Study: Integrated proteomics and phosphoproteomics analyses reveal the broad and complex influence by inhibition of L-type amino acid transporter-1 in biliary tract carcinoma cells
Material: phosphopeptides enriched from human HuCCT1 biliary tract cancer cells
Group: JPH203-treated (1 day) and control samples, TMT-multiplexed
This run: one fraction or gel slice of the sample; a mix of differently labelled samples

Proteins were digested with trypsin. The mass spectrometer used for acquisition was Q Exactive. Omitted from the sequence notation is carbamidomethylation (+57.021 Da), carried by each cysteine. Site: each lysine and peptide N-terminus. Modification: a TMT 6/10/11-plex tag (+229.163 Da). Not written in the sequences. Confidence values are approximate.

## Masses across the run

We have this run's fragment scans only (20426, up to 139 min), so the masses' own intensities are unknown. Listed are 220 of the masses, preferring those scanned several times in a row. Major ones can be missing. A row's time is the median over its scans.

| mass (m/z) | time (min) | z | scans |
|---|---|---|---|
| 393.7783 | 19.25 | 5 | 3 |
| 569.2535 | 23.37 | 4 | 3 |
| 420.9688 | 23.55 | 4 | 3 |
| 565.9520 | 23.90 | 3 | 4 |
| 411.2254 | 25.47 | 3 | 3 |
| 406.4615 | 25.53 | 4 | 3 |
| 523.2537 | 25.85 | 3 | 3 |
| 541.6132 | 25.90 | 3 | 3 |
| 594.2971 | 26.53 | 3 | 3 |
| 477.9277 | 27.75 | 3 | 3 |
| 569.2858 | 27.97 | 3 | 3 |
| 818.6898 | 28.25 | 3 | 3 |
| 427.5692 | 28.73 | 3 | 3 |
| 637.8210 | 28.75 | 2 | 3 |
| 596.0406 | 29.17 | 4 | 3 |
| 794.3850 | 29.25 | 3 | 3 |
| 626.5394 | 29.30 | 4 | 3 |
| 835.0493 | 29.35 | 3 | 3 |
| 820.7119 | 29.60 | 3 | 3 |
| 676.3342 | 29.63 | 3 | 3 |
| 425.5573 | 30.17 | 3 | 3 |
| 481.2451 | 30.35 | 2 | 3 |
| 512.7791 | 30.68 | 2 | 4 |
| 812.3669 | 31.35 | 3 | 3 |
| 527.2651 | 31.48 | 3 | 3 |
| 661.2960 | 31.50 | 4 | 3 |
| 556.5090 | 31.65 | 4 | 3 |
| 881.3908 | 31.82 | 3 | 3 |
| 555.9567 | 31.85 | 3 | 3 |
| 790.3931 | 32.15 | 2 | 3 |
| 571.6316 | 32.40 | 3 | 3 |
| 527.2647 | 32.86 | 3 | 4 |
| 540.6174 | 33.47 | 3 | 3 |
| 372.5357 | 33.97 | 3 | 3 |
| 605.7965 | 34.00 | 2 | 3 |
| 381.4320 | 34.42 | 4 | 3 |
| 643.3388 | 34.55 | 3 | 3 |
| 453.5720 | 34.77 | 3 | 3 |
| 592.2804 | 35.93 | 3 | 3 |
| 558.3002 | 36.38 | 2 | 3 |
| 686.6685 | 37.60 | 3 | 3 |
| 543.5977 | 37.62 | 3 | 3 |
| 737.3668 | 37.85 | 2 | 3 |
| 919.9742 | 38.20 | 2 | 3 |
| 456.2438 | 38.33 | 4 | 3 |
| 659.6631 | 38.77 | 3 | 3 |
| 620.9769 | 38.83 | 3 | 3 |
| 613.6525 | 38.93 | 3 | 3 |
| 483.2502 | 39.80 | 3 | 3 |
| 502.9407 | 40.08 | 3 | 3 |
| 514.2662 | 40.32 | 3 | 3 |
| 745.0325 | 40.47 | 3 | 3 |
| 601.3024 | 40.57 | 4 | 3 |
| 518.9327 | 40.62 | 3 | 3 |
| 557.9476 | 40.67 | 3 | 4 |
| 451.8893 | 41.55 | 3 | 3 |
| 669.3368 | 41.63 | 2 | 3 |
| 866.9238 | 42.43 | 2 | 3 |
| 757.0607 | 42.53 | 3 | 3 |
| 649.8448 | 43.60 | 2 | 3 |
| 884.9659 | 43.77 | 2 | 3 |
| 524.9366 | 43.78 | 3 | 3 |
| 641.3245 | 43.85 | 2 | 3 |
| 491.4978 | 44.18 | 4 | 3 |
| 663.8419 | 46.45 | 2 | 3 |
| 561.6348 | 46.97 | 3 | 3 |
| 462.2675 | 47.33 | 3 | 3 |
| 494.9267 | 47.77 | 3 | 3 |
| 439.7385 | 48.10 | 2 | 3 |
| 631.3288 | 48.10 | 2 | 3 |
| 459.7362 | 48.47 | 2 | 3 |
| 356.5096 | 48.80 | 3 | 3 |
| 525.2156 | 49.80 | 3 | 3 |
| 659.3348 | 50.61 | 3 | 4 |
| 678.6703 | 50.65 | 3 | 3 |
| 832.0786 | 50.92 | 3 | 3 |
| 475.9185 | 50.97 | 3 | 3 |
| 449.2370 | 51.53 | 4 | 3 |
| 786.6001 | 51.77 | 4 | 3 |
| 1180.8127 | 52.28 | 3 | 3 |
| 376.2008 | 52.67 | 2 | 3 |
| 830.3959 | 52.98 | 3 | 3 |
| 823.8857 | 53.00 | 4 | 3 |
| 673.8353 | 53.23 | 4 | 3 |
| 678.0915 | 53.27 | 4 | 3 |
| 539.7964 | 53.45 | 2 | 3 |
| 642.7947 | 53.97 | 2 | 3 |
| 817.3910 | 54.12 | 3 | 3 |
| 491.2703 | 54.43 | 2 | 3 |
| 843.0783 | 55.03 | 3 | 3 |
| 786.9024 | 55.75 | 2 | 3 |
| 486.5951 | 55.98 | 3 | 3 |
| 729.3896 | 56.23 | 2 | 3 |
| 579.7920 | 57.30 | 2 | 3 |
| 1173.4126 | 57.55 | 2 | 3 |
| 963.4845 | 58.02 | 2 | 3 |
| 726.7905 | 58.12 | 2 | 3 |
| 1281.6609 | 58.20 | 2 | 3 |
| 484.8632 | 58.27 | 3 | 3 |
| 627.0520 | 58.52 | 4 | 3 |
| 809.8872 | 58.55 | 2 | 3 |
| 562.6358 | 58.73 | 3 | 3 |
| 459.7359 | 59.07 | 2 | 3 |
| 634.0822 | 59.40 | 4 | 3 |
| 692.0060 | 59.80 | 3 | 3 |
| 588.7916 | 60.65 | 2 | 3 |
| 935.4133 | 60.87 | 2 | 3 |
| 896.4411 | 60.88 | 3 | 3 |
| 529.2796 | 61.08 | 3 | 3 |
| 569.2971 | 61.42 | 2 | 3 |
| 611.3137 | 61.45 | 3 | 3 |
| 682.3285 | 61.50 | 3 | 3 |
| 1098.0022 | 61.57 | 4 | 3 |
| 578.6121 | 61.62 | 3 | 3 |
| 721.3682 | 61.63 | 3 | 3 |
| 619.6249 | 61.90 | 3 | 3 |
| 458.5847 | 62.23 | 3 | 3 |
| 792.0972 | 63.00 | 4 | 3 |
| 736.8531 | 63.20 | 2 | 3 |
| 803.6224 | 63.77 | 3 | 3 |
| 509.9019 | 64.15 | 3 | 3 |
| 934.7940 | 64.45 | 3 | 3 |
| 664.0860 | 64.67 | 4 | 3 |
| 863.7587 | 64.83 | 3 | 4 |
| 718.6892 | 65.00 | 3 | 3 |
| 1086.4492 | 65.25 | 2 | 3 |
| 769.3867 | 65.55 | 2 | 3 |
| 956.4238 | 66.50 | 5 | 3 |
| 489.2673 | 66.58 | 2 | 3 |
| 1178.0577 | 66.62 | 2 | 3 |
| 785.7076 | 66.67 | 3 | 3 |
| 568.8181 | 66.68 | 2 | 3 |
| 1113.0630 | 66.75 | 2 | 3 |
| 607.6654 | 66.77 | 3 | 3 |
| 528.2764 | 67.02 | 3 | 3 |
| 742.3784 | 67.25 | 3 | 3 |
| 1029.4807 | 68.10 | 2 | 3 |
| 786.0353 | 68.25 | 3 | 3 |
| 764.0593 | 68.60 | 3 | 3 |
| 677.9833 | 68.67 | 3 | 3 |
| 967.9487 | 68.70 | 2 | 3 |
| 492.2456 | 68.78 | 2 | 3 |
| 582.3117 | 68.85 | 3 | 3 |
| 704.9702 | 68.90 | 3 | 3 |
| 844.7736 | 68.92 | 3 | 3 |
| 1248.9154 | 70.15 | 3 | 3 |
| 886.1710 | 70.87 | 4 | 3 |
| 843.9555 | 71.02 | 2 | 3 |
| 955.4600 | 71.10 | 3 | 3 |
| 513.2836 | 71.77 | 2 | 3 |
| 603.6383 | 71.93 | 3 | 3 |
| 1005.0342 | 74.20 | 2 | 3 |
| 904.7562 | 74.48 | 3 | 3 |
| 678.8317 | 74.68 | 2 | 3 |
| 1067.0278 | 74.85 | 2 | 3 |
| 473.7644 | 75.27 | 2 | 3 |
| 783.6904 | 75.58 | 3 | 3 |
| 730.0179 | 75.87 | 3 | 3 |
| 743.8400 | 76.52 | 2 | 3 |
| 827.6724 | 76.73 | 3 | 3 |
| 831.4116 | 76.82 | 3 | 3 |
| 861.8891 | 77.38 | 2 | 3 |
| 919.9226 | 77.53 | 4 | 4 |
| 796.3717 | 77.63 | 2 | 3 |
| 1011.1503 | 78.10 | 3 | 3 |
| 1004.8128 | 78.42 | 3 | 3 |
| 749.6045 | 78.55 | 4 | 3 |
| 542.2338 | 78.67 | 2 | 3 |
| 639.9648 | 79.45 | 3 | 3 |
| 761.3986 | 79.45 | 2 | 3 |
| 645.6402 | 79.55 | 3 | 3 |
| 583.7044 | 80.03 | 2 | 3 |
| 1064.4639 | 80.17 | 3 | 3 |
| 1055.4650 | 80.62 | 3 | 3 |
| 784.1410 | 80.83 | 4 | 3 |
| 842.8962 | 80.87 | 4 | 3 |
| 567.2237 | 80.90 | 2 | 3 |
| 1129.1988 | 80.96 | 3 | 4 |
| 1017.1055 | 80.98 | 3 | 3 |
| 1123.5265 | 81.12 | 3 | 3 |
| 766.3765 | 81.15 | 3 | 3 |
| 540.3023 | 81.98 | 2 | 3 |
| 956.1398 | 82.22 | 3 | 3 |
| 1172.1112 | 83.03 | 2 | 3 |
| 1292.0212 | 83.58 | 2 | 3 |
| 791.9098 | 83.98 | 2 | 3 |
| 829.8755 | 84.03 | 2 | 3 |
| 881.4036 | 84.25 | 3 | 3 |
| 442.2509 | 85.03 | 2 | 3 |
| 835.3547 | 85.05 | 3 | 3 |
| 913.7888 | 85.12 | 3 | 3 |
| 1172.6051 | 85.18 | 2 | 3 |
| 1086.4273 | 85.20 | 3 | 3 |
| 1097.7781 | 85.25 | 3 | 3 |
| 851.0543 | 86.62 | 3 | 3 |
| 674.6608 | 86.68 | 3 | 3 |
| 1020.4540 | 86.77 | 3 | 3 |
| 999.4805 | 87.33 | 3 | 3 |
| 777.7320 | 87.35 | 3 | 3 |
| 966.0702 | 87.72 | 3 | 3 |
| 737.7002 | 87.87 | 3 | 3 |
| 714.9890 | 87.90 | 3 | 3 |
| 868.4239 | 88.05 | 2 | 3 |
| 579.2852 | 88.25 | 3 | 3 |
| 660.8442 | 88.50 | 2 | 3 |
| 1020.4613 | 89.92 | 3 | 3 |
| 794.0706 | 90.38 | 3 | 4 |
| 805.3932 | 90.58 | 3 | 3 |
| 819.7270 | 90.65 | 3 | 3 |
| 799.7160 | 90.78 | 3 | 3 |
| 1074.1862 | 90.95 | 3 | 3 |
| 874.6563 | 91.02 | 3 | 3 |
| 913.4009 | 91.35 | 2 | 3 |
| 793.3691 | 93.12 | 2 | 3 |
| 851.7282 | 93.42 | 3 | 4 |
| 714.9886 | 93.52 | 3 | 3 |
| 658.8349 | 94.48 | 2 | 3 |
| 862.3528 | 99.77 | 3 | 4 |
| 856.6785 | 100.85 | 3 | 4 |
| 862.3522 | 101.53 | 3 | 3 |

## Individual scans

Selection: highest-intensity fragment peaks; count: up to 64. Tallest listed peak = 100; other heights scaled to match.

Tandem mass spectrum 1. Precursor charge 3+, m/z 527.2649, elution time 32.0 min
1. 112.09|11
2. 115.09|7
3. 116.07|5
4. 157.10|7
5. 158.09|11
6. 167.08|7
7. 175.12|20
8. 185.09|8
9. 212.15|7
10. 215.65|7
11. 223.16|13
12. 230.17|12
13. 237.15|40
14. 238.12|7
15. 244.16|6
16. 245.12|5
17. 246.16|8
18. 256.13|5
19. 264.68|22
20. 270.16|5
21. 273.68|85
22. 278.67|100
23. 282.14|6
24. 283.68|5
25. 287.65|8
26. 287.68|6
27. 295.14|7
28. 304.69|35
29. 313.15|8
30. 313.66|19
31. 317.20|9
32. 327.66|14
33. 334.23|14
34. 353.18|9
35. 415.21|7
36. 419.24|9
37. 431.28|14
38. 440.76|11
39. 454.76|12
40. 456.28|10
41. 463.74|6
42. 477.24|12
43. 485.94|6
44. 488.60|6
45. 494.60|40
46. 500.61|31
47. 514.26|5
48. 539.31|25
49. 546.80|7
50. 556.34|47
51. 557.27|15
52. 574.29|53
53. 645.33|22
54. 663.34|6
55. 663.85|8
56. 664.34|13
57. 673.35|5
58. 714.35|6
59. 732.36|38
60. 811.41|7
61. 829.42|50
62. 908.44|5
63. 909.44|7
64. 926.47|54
Fragment ions: {"b3-H3PO4^2+": 278.67, "y9": 926.47, "y5": 574.29, "y8": 829.42, "b3-H3PO4": 556.34, "b2^2+": 237.15, "prec-H3PO4^3+": 494.60, "y7": 732.36, "y6": 645.33, "y1": 175.12, "y5-NH3": 557.27, "b3^2+": 327.66, "intact tag": 230.17, "y4": 477.24, "b7-H3PO4^2+": 454.76, "y1-NH3": 158.09, "immonium R-NH3": 112.09, "b2-NH3": 456.28, "b6-H3PO4^2+": 419.24, "b1": 317.20, "internal PPSA": 353.18, "internal PSQ": 313.15, "internal PS": 185.09, "y5^2+": 287.65, "internal PSQ-H2O": 295.14, "b9-H3PO4^2+": 546.80, "internal PS-H2O": 167.08, "y8-H2O": 811.41, "internal PSA-H2O": 238.12, "internal PS-CO": 157.10, "y9-NH3": 909.44, "y8^2+": 415.21, "y9^2+": 463.74, "internal PPS": 282.14, "y7-H2O": 714.35, "y2-NH3": 245.12, "internal PSA": 256.13}
Top candidate: SRT(+79.97)PPSAPSQSR
Assignment confidence: almost certain
Also possible: none
Source protein: Serine/arginine repetitive matrix protein 2 (SRRM2, Q9UQ35)

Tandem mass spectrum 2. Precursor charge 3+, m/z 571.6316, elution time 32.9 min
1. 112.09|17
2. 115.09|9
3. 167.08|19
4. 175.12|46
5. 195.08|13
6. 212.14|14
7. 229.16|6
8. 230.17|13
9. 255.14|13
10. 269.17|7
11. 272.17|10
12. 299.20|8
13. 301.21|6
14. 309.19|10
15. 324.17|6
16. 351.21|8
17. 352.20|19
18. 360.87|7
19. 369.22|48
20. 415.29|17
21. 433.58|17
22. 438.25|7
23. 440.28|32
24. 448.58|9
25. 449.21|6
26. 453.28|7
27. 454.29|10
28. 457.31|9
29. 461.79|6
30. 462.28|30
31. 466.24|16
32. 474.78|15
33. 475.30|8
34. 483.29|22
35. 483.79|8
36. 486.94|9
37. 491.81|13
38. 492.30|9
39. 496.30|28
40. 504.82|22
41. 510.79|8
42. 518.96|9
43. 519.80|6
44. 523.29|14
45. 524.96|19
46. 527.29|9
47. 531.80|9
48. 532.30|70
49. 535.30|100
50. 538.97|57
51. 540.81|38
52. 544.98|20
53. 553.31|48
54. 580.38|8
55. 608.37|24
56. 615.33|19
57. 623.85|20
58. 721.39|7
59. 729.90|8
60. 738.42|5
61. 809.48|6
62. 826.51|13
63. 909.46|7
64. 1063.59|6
Fragment ions: {"y5-H3PO4": 535.30, "b8-NH3^2+": 532.30, "prec-H3PO4^3+": 538.97, "y3": 369.22, "y1": 175.12, "b8^2+": 540.81, "b2-NH3": 440.28, "b4-NH3": 608.37, "b7^2+": 483.29, "b10-H3PO4^2+": 623.85, "y3-NH3": 352.20, "immonium R-NH3": 112.09, "b7-NH3^2+": 474.78, "y2-NH3": 255.14, "intact tag": 230.17, "y2": 272.17, "b8-H2O^2+": 531.80, "b2": 457.31, "y3-H2O": 351.21, "y4-H3PO4": 438.25, "b3-NH3^2+": 269.17, "b1": 301.21, "b6": 809.48, "b2^2+": 229.16, "b8-NH3": 1063.59}
Top candidate: ARPAPSRDPS(+79.97)PPR
Assignment confidence: almost certain
Also possible: none
Source protein: Nucleolar MIF4G domain-containing protein 1 (NOM1, Q5C9Z4)

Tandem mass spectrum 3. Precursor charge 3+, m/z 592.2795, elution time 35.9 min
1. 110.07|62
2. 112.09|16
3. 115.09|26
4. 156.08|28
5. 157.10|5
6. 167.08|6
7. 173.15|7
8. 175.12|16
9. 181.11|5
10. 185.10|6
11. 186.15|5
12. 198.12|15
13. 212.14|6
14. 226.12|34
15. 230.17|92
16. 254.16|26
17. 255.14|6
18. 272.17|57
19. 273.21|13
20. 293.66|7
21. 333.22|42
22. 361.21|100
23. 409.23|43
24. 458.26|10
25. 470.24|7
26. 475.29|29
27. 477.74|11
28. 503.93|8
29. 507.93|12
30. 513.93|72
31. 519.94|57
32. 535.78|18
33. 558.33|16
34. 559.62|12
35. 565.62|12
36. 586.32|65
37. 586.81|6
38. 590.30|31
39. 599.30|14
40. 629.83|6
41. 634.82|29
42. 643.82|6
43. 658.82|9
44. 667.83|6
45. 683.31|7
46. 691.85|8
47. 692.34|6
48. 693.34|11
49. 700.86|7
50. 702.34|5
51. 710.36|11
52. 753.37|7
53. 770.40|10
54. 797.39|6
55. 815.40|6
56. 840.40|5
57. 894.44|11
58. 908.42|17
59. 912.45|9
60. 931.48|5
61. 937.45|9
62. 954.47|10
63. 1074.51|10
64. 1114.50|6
Fragment ions: {"b1": 361.21, "intact tag": 230.17, "b3": 586.32, "immonium H": 110.07, "y3": 409.23, "a1": 333.22, "b10-H3PO4^2+": 634.82, "y1": 156.08, "b8^2+": 535.78, "immonium R-NH3": 112.09, "a3": 558.33, "prec-H3PO4^3+": 559.62, "b2": 458.26, "b5": 770.40, "y12-H3PO4^2+": 658.82}
Top candidate: MPQPSSGRES(+79.97)PRH
Assignment confidence: almost certain
Also possible: none
Source protein: Isoform 2 of NADH dehydrogenase [ubiquinone] flavoprotein 3, mitochondrial (NDUFV3, P56181-2) (or a close relative)

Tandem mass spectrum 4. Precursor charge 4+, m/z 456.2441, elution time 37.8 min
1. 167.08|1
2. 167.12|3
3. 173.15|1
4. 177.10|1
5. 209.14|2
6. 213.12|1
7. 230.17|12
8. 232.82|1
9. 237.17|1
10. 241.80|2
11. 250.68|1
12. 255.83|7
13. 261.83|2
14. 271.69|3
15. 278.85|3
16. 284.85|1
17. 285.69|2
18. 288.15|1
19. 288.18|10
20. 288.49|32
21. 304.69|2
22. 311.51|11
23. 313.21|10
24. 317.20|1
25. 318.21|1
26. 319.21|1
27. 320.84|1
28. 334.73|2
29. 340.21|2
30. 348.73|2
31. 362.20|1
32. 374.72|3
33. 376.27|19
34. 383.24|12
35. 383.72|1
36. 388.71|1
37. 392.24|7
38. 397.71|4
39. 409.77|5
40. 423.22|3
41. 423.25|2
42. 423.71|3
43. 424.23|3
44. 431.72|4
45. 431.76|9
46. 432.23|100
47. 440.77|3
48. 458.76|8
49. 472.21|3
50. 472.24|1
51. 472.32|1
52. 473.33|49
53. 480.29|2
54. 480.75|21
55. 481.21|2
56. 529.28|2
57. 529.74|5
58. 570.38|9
Fragment ions: {"b5-H3PO4^2+": 432.23, "y2": 473.33, "b6-H3PO4^2+": 480.75, "y1": 376.27, "intact tag": 230.17, "b3-H3PO4^2+": 313.21, "y3": 570.38, "b6^2+": 529.74, "b4^2+": 397.71, "b2^2+": 271.69, "b5-H2O^2+": 472.21, "b4-H3PO4^2+": 348.73, "y3^2+": 285.69, "b7-H3PO4^2+": 529.28, "b3^3+": 241.80, "b5^2+": 481.21, "b4-H2O^2+": 388.71, "b3^2+": 362.20, "y2^2+": 237.17}
Top candidate: RRT(+79.97)AS(+79.97)PPPPPK
Assignment confidence: almost certain
Also possible: none
Source protein: Serine/arginine repetitive matrix protein 1 (SRRM1, Q8IYB3)

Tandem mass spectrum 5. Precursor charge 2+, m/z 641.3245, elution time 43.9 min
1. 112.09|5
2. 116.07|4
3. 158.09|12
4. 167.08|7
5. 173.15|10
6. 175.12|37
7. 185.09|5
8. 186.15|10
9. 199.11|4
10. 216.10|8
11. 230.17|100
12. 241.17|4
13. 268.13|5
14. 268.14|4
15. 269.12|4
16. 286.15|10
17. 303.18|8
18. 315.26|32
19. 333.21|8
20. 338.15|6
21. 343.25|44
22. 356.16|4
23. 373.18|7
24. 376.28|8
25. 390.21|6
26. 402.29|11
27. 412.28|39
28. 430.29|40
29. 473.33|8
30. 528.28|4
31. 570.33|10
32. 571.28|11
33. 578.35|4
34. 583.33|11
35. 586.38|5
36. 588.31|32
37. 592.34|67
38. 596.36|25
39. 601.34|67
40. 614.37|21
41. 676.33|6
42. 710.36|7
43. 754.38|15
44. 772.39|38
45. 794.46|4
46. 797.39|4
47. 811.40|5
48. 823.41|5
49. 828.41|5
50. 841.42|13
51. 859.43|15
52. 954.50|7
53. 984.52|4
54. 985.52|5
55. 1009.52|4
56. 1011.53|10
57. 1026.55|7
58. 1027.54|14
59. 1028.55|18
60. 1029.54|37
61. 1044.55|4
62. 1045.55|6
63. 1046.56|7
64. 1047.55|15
Fragment ions: {"intact tag": 230.17, "prec-H3PO4^2+": 592.34, "b1": 343.25, "b2-H3PO4": 412.28, "y7": 772.39, "y1": 175.12, "y5": 588.31, "a1": 315.26, "b4-H3PO4": 596.36, "y7-H2O": 754.38, "y8-H3PO4": 841.42, "y1-NH3": 158.09, "y5-NH3": 571.28, "y2-NH3": 286.15, "internal SQ": 216.10, "y2": 303.18, "y3-NH3": 373.18, "internal PS-H2O": 167.08, "b4-H2O": 676.33, "y3": 390.21, "immonium R-NH3": 112.09, "internal PS": 185.09, "b6-H3PO4": 794.46, "internal PT": 199.11}
Top candidate: LS(+79.97)PSPTSQR
Assignment confidence: highly likely
Also possible: LSPS(+79.97)PTSQR [less likely]
Same sequence; the site is what is uncertain.
Source protein: Prelamin-A/C (LMNA, P02545)

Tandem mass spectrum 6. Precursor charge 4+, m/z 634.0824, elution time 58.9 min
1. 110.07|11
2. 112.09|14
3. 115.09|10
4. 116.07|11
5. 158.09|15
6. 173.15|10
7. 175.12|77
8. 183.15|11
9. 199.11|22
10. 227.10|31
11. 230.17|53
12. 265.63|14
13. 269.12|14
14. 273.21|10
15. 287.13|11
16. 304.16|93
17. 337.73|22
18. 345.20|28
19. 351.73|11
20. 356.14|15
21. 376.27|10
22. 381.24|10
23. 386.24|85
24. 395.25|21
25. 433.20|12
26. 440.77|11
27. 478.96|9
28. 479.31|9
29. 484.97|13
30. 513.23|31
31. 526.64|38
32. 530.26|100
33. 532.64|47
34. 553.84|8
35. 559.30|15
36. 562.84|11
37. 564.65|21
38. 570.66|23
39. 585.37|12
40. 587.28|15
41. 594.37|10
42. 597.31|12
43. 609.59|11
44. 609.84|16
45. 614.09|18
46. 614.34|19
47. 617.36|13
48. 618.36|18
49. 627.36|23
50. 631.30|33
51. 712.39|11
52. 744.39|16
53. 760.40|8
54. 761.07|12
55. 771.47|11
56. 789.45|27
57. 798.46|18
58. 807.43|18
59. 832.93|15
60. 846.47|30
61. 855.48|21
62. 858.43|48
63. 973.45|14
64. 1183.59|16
Fragment ions: {"y4": 530.26, "y2": 304.16, "b3-H3PO4^2+": 386.24, "y1": 175.12, "intact tag": 230.17, "y7": 858.43, "y5": 631.30, "internal EP": 227.10, "y4-NH3": 513.23, "b11-H3PO4^2+": 846.47, "b1": 345.20, "b10-H3PO4^2+": 789.45, "internal TP": 199.11, "y6": 744.39, "prec-H3PO4^4+ M+1": 609.84, "y10": 1183.59, "b10^3+": 559.30, "y1-NH3": 158.09, "internal PEE": 356.14, "y14^2+": 832.93, "y4^2+": 265.63, "y8": 973.45, "immonium R-NH3": 112.09, "y3": 433.20, "b11^3+": 597.31, "prec-H3PO4^4+": 609.59, "b3-H3PO4": 771.47, "b2^2+": 351.73, "y2-NH3": 287.13}
Top candidate: DKS(+79.97)PVREPIDNLTPEER
Assignment confidence: almost certain
Also possible: none
Source protein: RNA-binding protein 39 (RBM39, Q14498)

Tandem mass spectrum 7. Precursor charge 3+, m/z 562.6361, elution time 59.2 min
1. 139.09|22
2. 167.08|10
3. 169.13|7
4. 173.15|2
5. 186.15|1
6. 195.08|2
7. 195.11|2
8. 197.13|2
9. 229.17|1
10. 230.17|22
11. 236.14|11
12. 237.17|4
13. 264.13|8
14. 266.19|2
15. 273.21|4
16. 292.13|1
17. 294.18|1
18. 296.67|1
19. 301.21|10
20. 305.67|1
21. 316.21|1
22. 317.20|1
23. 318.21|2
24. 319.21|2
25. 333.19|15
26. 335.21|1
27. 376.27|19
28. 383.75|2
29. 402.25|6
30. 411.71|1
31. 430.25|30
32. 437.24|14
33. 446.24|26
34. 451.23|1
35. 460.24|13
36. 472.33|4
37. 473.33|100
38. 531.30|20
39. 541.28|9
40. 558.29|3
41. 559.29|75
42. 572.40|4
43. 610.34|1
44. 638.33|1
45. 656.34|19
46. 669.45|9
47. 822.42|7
Fragment ions: {"y2": 473.33, "b3": 559.29, "b2": 430.25, "intact tag": 230.17, "a3": 531.30, "b4": 656.34, "y1": 376.27, "b1": 301.21, "b3-H2O": 541.28, "y4": 669.45, "b6-H3PO4": 822.42, "internal PV-CO": 169.13, "a2": 402.25, "y2^2+": 237.17, "a1": 273.21, "y3": 572.40, "internal PV": 197.13, "y5^2+": 383.75, "internal PP": 195.11, "b4-H2O": 638.33, "internal PPV": 294.18}
Top candidate: AEEPPS(+79.97)PPVPK
Assignment confidence: almost certain
Also possible: none
Source protein: DDB1- and CUL4-associated factor 5 (DCAF5, Q96JK2)

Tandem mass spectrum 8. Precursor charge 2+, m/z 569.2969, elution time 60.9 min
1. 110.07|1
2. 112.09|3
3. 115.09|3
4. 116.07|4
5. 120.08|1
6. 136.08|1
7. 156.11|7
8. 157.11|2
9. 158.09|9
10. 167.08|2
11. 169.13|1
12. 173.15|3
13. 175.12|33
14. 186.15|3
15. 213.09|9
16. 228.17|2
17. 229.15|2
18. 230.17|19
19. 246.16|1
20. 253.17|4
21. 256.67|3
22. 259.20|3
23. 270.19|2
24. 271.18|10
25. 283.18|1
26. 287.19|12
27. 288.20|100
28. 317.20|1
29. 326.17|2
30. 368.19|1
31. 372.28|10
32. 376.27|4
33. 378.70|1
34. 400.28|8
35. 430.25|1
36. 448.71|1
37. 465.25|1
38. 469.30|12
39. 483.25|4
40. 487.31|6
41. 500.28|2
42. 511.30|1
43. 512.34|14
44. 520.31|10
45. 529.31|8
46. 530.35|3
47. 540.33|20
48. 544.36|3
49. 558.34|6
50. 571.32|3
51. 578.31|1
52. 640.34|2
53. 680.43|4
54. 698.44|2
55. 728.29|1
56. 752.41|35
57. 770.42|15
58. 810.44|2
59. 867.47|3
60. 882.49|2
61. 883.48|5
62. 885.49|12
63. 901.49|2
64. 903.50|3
Fragment ions: {"y2": 288.20, "b6-H3PO4": 752.41, "y1": 175.12, "b4-H3PO4": 540.33, "intact tag": 230.17, "b3-H3PO4": 469.30, "b1": 287.19, "y2-NH3": 271.18, "prec-H3PO4^2+": 520.31, "a2": 372.28, "y1-NH3": 158.09, "internal PD": 213.09, "b2": 400.28, "y4-NH3": 483.25, "a1": 259.20, "y5": 571.32, "immonium R-NH3": 112.09, "y4": 500.28, "internal PDL": 326.17, "y2-H2O": 270.19, "y6-H3PO4": 640.34, "y1-H2O": 157.11}
Top candidate: GLS(+79.97)APDLR
Assignment confidence: almost certain
Also possible: none
Source protein: Junctional cadherin 5-associated protein (JCAD, Q9P266)

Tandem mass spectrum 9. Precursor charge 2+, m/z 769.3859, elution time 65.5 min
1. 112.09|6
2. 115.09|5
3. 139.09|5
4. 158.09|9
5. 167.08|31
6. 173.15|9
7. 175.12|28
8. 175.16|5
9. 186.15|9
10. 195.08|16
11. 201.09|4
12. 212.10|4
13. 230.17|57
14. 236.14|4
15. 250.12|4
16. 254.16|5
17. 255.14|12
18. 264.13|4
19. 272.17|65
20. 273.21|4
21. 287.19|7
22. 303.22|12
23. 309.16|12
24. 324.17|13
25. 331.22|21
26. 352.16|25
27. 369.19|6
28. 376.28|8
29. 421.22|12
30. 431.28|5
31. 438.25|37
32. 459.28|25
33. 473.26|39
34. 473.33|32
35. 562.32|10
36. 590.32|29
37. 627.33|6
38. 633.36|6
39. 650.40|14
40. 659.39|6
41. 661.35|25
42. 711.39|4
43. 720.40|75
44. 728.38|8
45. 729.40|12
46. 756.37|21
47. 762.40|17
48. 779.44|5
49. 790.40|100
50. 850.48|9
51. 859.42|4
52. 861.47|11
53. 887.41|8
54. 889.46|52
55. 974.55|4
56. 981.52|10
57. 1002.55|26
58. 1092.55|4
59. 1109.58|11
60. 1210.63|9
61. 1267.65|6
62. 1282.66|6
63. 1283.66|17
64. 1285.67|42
Fragment ions: {"b5": 790.40, "prec-H3PO4^2+": 720.40, "y2": 272.17, "intact tag": 230.17, "b6": 889.46, "y4-H3PO4": 438.25, "b3": 590.32, "y1": 175.12, "b7": 1002.55, "b2": 459.28, "b4": 661.35, "b1": 331.22, "a5": 762.40, "y6-H3PO4": 650.40, "a1": 303.22, "y2-NH3": 255.14, "a6": 861.47, "y10-H3PO4": 1109.58, "a3": 562.32, "y9-H3PO4": 981.52, "y8-H3PO4": 850.48, "y1-NH3": 158.09, "immonium R-NH3": 112.09, "a4": 633.36, "y7-H3PO4": 779.44, "a2": 431.28, "y2-H2O": 254.16, "a7": 974.55, "internal AE": 201.09}
Top candidate: TQMAEVLPS(+79.97)PR
Assignment confidence: almost certain
Also possible: none
Source protein: DNA topoisomerase 2-alpha (TOP2A, P11388)

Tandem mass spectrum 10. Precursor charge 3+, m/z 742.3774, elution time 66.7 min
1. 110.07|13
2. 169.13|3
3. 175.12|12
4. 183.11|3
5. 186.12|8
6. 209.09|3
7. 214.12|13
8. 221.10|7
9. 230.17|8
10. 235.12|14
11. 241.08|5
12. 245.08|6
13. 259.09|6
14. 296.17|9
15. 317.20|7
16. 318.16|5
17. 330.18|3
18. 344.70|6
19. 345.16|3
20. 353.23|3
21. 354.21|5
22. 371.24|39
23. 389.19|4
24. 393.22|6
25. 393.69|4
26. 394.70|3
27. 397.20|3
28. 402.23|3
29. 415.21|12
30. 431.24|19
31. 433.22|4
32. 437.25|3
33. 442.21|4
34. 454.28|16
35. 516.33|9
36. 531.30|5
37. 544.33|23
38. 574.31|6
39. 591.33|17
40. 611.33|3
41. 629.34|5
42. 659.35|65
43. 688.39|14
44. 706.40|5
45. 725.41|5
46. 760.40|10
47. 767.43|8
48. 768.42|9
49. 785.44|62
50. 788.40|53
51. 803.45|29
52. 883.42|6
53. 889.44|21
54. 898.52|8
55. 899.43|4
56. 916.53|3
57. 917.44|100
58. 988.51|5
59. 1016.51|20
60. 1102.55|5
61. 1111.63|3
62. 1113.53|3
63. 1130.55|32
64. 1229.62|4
Fragment ions: {"b6": 917.44, "b4": 659.35, "y7-H3PO4": 785.44, "b5": 788.40, "y3": 371.24, "b8": 1130.55, "b3": 544.33, "a6": 889.44, "b7": 1016.51, "b2": 431.24, "y5-H3PO4": 591.33, "y4-H3PO4": 454.28, "y6-H3PO4": 688.39, "internal PH": 235.12, "internal VN": 214.12, "immonium H": 110.07, "y1": 175.12, "a5": 760.40, "y5-H3PO4^2+": 296.17, "a3": 516.33, "intact tag": 230.17, "y3^2+": 186.12, "y8-H3PO4": 898.52, "b1": 317.20, "internal DE": 245.08, "internal EE": 259.09, "y7-H3PO4^2+": 393.22, "y7": 883.42, "y6-H3PO4^2+": 344.70, "y3-NH3": 354.21, "internal EE-H2O": 241.08, "a8": 1102.55, "a7": 988.51, "y6^2+": 393.69, "y7^2+": 442.21, "b6-H2O": 899.43, "b9": 1229.62, "y5^2+": 345.16, "b8-NH3": 1113.53, "y10-H3PO4": 1111.63, "y3-H2O": 353.23}
Top candidate: SNLDEEVNVIPPHT(+79.97)PVR
Assignment confidence: almost certain
Also possible: none
Source protein: Retinoblastoma-associated protein (RB1, P06400)

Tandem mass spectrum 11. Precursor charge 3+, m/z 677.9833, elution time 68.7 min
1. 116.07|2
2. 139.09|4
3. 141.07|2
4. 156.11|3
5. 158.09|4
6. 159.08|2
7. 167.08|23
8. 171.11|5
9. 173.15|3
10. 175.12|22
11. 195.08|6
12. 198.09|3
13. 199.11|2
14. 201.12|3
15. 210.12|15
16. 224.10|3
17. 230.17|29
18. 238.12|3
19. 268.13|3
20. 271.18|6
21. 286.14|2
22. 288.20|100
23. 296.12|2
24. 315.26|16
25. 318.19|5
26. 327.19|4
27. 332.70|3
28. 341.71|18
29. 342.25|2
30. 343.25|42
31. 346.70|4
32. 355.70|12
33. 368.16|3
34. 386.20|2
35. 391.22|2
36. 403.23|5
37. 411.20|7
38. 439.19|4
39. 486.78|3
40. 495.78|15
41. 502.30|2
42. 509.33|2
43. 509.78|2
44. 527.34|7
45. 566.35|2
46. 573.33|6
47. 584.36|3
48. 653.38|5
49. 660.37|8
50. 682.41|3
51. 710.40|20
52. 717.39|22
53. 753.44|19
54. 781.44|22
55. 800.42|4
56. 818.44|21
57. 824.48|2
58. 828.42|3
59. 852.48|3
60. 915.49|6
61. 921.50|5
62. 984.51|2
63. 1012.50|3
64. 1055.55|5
Fragment ions: {"y2": 288.20, "b1": 343.25, "intact tag": 230.17, "y7": 717.39, "b7-H3PO4": 781.44, "y1": 175.12, "y8": 818.44, "b6-H3PO4": 710.40, "a1": 315.26, "y6": 660.37, "b3": 527.34, "y9": 915.49, "y5": 573.33, "y2-NH3": 271.18, "y3": 403.23, "internal AV": 171.11, "y11-H3PO4": 1055.55, "b5-H3PO4": 653.38, "y1-NH3": 158.09, "y8-H2O": 800.42, "b8-H3PO4": 852.48, "b4": 584.36, "y4": 502.30, "internal PT": 199.11, "internal TG": 159.08, "y3-NH3": 386.20, "b4-H2O": 566.35, "internal TG-H2O": 141.07, "b3-H2O": 509.33, "internal AVD": 286.14, "y10-H3PO4": 984.51}
Top candidate: LPSGS(+79.97)GAAS(+79.97)PTGSAVDIR
Assignment confidence: almost certain
Also possible: none
Source protein: Neuroblast differentiation-associated protein AHNAK (AHNAK, Q09666)

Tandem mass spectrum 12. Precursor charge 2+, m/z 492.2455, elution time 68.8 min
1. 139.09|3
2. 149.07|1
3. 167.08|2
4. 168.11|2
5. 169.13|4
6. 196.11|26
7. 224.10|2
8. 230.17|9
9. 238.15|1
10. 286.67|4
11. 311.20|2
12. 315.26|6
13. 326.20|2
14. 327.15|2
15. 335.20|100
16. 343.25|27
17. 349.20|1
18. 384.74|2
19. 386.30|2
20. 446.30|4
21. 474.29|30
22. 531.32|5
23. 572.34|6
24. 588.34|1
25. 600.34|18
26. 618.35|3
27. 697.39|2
Fragment ions: {"b2": 474.29, "b1": 343.25, "b4-H3PO4": 600.34, "intact tag": 230.17, "a1": 315.26, "b3": 531.32, "a2": 446.30, "b5-H3PO4": 697.39}
Top candidate: LMGS(+79.97)PVA
Assignment confidence: almost certain
Also possible: none
Source protein: Serine/Arginine-related protein 53 (RSRC1, Q96IZ7)

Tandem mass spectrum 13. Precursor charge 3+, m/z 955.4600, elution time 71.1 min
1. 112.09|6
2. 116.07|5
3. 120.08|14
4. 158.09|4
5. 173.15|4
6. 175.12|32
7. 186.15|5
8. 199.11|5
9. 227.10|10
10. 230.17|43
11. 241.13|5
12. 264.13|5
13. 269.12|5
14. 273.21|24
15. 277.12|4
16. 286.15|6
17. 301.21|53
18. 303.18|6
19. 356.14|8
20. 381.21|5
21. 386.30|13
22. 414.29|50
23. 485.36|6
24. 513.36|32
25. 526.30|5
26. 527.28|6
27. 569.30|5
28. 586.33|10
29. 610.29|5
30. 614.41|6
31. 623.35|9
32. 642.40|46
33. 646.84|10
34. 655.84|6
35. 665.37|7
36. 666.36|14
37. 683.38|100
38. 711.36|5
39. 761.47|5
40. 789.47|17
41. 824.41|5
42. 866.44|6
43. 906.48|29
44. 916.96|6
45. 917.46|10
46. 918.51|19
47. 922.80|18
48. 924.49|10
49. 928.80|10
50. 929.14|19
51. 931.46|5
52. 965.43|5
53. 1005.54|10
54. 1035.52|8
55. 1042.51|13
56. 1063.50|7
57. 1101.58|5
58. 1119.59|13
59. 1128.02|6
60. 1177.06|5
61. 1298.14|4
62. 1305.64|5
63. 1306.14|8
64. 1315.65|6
Fragment ions: {"y6": 683.38, "b1": 301.21, "b2": 414.29, "b4": 642.40, "intact tag": 230.17, "y1": 175.12, "b3": 513.36, "y9-H3PO4": 906.48, "a1": 273.21, "b6": 918.51, "prec-H3PO4^3+": 922.80, "b5": 789.47, "y6-NH3": 666.36, "immonium F": 120.08, "b8": 1119.59, "b17-H3PO4^2+": 1042.51, "a2": 386.30, "internal PE": 227.10, "b7": 1005.54, "y12-H3PO4^2+": 646.84, "y5": 586.33, "y10-H3PO4": 1035.52, "internal PEE": 356.14, "y6-H2O": 665.37, "y2-NH3": 286.15, "b13^2+": 866.44, "y2": 303.18, "immonium R-NH3": 112.09, "a3": 485.36, "a4": 614.41, "y15-H3PO4^2+": 824.41, "internal PPSV": 381.21, "b8-H2O": 1101.58, "y5-NH3": 569.30, "internal PE-CO": 199.11, "y13-H3PO4^2+": 711.36, "y17-NH3^2+": 965.43, "y21-H3PO4^2+": 1177.06, "a5": 761.47, "internal EF": 277.12, "y1-NH3": 158.09}
Top candidate: ALVEFESNPEETREPGS(+79.97)PPSVQR
Assignment confidence: almost certain
Also possible: none
Source protein: Coiled-coil domain-containing protein 86 (CCDC86, Q9H6F5)

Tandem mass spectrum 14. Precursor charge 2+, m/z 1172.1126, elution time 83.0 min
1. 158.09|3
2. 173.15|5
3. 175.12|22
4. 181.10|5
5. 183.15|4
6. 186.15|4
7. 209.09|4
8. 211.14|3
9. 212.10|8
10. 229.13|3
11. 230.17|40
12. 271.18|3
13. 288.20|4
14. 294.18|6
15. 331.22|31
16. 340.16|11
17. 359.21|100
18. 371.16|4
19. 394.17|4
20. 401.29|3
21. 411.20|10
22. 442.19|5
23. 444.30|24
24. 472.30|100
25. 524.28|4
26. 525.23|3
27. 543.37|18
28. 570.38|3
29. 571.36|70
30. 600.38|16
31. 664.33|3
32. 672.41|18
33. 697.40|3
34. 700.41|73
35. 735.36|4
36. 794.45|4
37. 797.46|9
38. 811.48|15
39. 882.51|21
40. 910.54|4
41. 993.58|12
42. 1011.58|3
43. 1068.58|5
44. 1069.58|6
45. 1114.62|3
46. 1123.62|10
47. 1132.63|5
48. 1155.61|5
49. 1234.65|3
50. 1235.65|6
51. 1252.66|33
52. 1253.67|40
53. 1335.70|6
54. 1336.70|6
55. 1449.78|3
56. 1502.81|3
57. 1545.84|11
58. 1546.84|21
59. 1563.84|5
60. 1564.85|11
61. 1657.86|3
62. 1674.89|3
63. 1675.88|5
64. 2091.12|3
Fragment ions: {"b2": 472.30, "b1": 359.21, "b4": 700.41, "b3": 571.36, "y12 M+1": 1253.67, "intact tag": 230.17, "y12": 1252.66, "a1": 331.22, "a2": 444.30, "y1": 175.12, "y8": 882.51, "a4": 672.41, "a3": 543.37, "y5": 600.38, "y7": 811.48, "b7-H3PO4": 993.58, "internal PNQ": 340.16, "y15-H3PO4": 1545.84, "internal APNQ": 411.20, "b5": 797.46, "internal PN": 212.10, "y13-H3PO4 M+1": 1336.70, "y13-H3PO4": 1335.70, "y10 M+1": 1069.58, "y12-NH3": 1235.65, "y10": 1068.58, "y11": 1155.61, "internal PSGEA": 442.19, "internal PNQAL": 524.28, "y7-NH3": 794.45, "b6": 910.54, "y2": 288.20, "internal PSGE": 371.16, "internal PL-CO": 183.15, "y12-H2O": 1234.65, "y6-NH3": 697.40, "y3": 401.29, "y2-NH3": 271.18, "y1-NH3": 158.09, "internal PL": 211.14, "y16-H3PO4": 1674.89}
Top candidate: ELVEPLT(+79.97)PSGEAPNQALLR
Assignment confidence: almost certain
Also possible: none
Source protein: Epidermal growth factor receptor (EGFR, P00533)

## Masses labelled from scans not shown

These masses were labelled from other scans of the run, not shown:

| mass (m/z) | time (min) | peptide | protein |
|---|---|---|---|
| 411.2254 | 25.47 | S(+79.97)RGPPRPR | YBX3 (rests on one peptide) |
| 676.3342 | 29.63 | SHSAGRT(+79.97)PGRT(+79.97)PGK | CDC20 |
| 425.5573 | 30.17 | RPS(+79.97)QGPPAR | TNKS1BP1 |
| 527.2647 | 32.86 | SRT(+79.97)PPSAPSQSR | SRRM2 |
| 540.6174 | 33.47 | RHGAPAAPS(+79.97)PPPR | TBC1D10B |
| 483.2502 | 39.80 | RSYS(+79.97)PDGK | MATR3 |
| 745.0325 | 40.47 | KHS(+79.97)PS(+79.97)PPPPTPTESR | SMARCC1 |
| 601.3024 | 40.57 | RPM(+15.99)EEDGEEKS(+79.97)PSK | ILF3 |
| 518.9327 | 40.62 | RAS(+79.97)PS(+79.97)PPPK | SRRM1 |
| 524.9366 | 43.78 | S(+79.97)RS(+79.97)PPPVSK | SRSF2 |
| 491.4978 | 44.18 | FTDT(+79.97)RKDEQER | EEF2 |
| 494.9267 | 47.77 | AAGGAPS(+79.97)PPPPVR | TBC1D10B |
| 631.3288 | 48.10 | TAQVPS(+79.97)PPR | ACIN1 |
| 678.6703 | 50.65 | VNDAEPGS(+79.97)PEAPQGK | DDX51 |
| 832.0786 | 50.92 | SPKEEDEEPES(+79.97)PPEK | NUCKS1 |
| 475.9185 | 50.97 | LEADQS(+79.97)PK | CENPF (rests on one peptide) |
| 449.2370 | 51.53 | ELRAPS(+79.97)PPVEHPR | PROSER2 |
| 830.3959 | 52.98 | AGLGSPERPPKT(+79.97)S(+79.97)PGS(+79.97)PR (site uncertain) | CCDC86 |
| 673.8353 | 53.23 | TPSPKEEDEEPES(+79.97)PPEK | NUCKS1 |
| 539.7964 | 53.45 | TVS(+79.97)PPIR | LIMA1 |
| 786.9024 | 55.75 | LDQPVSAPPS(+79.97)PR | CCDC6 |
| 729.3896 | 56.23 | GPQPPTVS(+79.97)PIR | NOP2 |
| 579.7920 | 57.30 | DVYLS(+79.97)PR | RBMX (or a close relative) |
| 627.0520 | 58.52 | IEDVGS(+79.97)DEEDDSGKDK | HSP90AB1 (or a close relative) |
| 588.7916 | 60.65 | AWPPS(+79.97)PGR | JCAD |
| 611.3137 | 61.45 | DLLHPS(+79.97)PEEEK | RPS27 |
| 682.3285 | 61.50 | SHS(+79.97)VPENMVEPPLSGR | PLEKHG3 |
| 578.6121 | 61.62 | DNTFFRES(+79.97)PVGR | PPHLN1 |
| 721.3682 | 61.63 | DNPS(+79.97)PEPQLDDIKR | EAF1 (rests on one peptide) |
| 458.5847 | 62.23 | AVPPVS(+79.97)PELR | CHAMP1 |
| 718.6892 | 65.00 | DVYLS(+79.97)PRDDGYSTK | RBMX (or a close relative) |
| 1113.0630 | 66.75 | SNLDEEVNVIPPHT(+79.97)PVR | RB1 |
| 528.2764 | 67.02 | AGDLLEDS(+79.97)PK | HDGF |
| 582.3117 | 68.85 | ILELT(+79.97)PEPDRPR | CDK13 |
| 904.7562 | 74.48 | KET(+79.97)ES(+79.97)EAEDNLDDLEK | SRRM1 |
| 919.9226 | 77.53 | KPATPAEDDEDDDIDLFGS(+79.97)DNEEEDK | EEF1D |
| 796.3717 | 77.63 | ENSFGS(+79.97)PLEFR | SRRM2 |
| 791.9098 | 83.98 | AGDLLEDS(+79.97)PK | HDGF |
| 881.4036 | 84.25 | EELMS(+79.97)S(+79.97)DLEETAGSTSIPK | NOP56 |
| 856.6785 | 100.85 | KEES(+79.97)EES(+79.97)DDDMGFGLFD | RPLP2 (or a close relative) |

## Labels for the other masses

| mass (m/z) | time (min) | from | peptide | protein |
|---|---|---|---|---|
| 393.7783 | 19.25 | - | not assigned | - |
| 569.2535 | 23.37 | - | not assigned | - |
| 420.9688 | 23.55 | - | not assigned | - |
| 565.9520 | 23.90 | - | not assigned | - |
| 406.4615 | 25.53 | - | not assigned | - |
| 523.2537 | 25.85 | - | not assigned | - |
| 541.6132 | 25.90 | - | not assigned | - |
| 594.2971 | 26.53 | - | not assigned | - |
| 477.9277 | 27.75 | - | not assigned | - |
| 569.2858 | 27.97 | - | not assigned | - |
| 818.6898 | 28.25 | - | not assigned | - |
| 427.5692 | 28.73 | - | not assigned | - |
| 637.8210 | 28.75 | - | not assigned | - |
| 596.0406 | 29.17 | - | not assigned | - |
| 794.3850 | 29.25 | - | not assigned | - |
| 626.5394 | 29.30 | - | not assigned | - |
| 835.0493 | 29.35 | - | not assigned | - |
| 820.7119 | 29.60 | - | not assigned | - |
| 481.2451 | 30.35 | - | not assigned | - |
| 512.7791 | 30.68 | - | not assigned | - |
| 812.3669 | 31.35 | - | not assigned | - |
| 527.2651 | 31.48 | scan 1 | SRT(+79.97)PPSAPSQSR | SRRM2 |
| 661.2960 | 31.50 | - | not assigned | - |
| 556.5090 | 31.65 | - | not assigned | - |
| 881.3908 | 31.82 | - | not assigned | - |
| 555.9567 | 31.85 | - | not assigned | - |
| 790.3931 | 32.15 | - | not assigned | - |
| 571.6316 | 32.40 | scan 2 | ARPAPSRDPS(+79.97)PPR | NOM1 |
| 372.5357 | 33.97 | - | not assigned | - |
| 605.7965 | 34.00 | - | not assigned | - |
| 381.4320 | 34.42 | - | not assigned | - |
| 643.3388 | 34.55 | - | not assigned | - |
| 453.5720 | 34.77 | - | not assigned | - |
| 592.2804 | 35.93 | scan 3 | MPQPSSGRES(+79.97)PRH | NDUFV3 (or a close relative) |
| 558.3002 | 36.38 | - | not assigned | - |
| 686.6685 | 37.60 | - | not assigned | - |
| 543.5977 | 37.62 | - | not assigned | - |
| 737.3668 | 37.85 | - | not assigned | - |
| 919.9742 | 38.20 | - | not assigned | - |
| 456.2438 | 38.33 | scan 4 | RRT(+79.97)AS(+79.97)PPPPPK | SRRM1 |
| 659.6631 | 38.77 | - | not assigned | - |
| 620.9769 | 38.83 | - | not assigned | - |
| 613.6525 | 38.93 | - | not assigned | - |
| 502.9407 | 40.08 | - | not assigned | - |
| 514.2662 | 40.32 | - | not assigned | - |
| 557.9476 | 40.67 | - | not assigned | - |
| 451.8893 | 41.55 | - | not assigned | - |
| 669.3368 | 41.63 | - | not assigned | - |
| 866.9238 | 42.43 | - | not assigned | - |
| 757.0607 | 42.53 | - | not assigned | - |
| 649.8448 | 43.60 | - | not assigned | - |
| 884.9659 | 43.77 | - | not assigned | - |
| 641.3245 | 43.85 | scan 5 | LS(+79.97)PSPTSQR (site uncertain) | LMNA |
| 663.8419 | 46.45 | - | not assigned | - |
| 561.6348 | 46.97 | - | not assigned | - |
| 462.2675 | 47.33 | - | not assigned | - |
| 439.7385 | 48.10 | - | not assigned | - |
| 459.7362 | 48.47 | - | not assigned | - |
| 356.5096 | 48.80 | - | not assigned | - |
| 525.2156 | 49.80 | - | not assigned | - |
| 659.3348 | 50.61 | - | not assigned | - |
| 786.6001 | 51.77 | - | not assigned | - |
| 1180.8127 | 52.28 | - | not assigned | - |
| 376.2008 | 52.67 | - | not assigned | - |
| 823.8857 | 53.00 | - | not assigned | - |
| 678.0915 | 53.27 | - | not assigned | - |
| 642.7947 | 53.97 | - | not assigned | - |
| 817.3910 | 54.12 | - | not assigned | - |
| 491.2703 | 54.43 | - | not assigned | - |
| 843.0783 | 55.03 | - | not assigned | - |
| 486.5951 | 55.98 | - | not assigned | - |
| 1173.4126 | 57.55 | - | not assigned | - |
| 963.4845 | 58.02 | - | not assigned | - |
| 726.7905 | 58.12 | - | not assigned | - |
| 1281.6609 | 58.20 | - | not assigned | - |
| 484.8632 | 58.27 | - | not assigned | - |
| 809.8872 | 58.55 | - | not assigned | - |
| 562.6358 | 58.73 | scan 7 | AEEPPS(+79.97)PPVPK | DCAF5 |
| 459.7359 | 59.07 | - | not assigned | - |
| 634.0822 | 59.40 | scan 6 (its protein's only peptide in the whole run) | DKS(+79.97)PVREPIDNLTPEER | RBM39 (rests on one peptide) |
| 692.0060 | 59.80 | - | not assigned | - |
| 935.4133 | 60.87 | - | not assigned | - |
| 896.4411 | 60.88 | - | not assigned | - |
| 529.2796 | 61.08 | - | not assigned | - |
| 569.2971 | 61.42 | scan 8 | GLS(+79.97)APDLR | JCAD |
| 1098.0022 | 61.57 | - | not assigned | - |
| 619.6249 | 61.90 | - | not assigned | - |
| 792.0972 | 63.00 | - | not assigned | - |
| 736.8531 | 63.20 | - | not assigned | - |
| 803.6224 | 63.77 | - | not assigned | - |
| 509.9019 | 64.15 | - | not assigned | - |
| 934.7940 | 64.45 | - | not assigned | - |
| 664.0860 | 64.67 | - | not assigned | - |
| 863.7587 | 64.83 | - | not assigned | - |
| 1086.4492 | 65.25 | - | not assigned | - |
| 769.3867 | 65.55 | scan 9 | TQMAEVLPS(+79.97)PR | TOP2A |
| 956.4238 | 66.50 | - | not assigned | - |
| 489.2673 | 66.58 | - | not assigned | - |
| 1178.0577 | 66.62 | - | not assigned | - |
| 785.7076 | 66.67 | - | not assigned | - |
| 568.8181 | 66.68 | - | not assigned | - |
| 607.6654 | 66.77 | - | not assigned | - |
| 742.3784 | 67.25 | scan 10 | SNLDEEVNVIPPHT(+79.97)PVR | RB1 |
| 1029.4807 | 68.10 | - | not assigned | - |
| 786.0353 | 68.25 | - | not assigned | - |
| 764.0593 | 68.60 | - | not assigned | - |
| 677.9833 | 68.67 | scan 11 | LPSGS(+79.97)GAAS(+79.97)PTGSAVDIR | AHNAK |
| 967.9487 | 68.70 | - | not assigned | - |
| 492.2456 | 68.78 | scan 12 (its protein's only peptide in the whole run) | LMGS(+79.97)PVA | RSRC1 (rests on one peptide) |
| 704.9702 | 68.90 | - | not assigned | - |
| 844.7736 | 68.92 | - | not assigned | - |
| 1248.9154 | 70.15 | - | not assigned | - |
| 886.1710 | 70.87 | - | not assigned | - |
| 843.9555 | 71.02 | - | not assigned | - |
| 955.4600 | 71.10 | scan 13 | ALVEFESNPEETREPGS(+79.97)PPSVQR | CCDC86 |
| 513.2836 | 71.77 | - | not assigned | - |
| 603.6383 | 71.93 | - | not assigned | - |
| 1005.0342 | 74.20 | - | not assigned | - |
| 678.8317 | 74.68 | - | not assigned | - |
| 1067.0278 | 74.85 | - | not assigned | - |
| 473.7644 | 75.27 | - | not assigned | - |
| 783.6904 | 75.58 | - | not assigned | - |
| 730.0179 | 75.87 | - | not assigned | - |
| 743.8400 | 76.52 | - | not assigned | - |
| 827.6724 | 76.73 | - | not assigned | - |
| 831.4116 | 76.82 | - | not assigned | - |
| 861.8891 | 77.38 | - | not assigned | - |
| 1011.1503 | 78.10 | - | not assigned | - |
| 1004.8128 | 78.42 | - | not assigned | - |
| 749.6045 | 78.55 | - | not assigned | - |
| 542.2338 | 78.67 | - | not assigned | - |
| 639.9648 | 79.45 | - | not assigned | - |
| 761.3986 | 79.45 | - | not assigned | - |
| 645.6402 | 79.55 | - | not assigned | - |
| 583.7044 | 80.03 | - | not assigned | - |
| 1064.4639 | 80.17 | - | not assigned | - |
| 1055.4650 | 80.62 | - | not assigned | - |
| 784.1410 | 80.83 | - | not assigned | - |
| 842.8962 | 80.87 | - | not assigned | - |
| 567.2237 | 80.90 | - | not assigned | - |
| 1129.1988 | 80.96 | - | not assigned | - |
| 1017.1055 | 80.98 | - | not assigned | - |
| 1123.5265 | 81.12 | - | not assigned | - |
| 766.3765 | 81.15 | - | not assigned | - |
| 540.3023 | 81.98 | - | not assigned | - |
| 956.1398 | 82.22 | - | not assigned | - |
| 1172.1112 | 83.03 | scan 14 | ELVEPLT(+79.97)PSGEAPNQALLR | EGFR |
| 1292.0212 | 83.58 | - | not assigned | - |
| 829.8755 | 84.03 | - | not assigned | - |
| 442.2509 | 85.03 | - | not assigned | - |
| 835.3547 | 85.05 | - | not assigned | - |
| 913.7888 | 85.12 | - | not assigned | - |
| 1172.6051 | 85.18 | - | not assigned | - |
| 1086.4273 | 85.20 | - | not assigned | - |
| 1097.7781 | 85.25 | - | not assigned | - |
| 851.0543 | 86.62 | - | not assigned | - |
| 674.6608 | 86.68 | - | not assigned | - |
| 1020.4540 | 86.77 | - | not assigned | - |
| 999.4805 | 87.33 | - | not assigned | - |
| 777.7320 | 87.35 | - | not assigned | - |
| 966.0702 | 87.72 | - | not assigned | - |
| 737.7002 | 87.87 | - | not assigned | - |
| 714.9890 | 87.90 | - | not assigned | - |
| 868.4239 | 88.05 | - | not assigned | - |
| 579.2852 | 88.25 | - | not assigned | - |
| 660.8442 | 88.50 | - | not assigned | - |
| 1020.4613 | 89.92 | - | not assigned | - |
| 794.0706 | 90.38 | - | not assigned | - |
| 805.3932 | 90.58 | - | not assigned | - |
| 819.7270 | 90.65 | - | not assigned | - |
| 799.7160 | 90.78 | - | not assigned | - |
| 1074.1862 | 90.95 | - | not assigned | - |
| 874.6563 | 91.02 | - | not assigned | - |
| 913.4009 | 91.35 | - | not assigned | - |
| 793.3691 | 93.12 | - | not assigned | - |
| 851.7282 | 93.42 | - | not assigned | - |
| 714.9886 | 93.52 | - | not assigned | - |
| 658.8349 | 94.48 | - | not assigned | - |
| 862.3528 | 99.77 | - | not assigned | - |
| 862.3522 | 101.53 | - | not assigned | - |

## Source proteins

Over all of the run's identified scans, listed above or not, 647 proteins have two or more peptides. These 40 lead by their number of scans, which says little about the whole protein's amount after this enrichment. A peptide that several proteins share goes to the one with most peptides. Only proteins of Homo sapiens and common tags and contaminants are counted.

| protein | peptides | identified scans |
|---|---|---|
| Serine/arginine repetitive matrix protein 2 (SRRM2, Q9UQ35) | 81 | 250 |
| Serine/arginine repetitive matrix protein 1 (SRRM1, Q8IYB3) | 38 | 181 |
| Histone H1.5 (H1-5, P16401) | 3 | 109 |
| Elongation factor 1-delta (EEF1D, P29692) | 12 | 58 |
| Neuroblast differentiation-associated protein AHNAK (AHNAK, Q09666) | 17 | 56 |
| Large ribosomal subunit protein P2 (RPLP2, P05387) | 2 | 53 |
| RNA-binding motif protein, X chromosome (RBMX, P38159) | 10 | 51 |
| Prelamin-A/C (LMNA, P02545) | 11 | 50 |
| Nuclear ubiquitous casein and cyclin-dependent kinase substrate 1 (NUCKS1, Q9H1E3) | 12 | 48 |
| Microtubule-associated protein 4 (MAP4, P27816) | 7 | 41 |
| Catenin delta-1 (CTNND1, O60716) | 13 | 40 |
| Lamina-associated polypeptide 2, isoforms beta/gamma (TMPO, P42167) | 6 | 39 |
| Apoptotic chromatin condensation inducer in the nucleus (ACIN1, Q9UKV3) | 9 | 38 |
| Splicing factor 1 (SF1, Q15637) | 2 | 37 |
| Coiled-coil domain-containing protein 86 (CCDC86, Q9H6F5) | 8 | 34 |
| Nucleophosmin (NPM1, P06748) | 12 | 33 |
| LIM domain only protein 7 (LMO7, Q8WWI1) | 11 | 31 |
| Heat shock protein HSP 90-alpha (HSP90AA1, P07900) | 15 | 29 |
| Plectin (PLEC, Q15149) | 12 | 28 |
| Zinc finger CCCH domain-containing protein 13 (ZC3H13, Q5T200) | 12 | 28 |
| Nucleolar RNA helicase 2 (DDX21, Q9NR30) | 5 | 28 |
| Microtubule-associated protein 1B (MAP1B, P46821) | 13 | 27 |
| Bcl-2-associated transcription factor 1 (BCLAF1, Q9NYF8) | 12 | 27 |
| Protein FAM83H (FAM83H, Q6ZRV2) | 12 | 26 |
| Thyroid hormone receptor-associated protein 3 (THRAP3, Q9Y2W1) | 11 | 26 |
| Treacle protein (TCOF1, Q13428) | 11 | 26 |
| 17S U2 SnRNP complex component HTATSF1 (HTATSF1, O43719) | 9 | 25 |
| DNA topoisomerase 2-alpha (TOP2A, P11388) | 8 | 25 |
| Mitotic interactor and substrate of PLK1 (MISP, Q8IVT2) | 5 | 23 |
| Hepatoma-derived growth factor (HDGF, P51858) | 3 | 23 |
| High mobility group protein HMG-I/HMG-Y (HMGA1, P17096) | 4 | 22 |
| Nucleolin (NCL, P19338) | 4 | 22 |
| RNA-binding protein 14 (RBM14, Q96PK6) | 3 | 22 |
| LIM domain and actin-binding protein 1 (LIMA1, Q9UHB6) | 6 | 21 |
| Eukaryotic translation initiation factor 2 subunit 2 (EIF2S2, P20042) | 2 | 21 |
| Nuclear receptor corepressor 2 (NCOR2, Q9Y618) | 11 | 20 |
| TP53-binding protein 1 (TP53BP1, Q12888) | 10 | 20 |
| 182 kDa tankyrase-1-binding protein (TNKS1BP1, Q9C0C2) | 9 | 20 |
| Zinc finger protein 185 (ZNF185, O15231) | 6 | 20 |
| Forkhead box protein K1 (FOXK1, P85037) | 4 | 20 |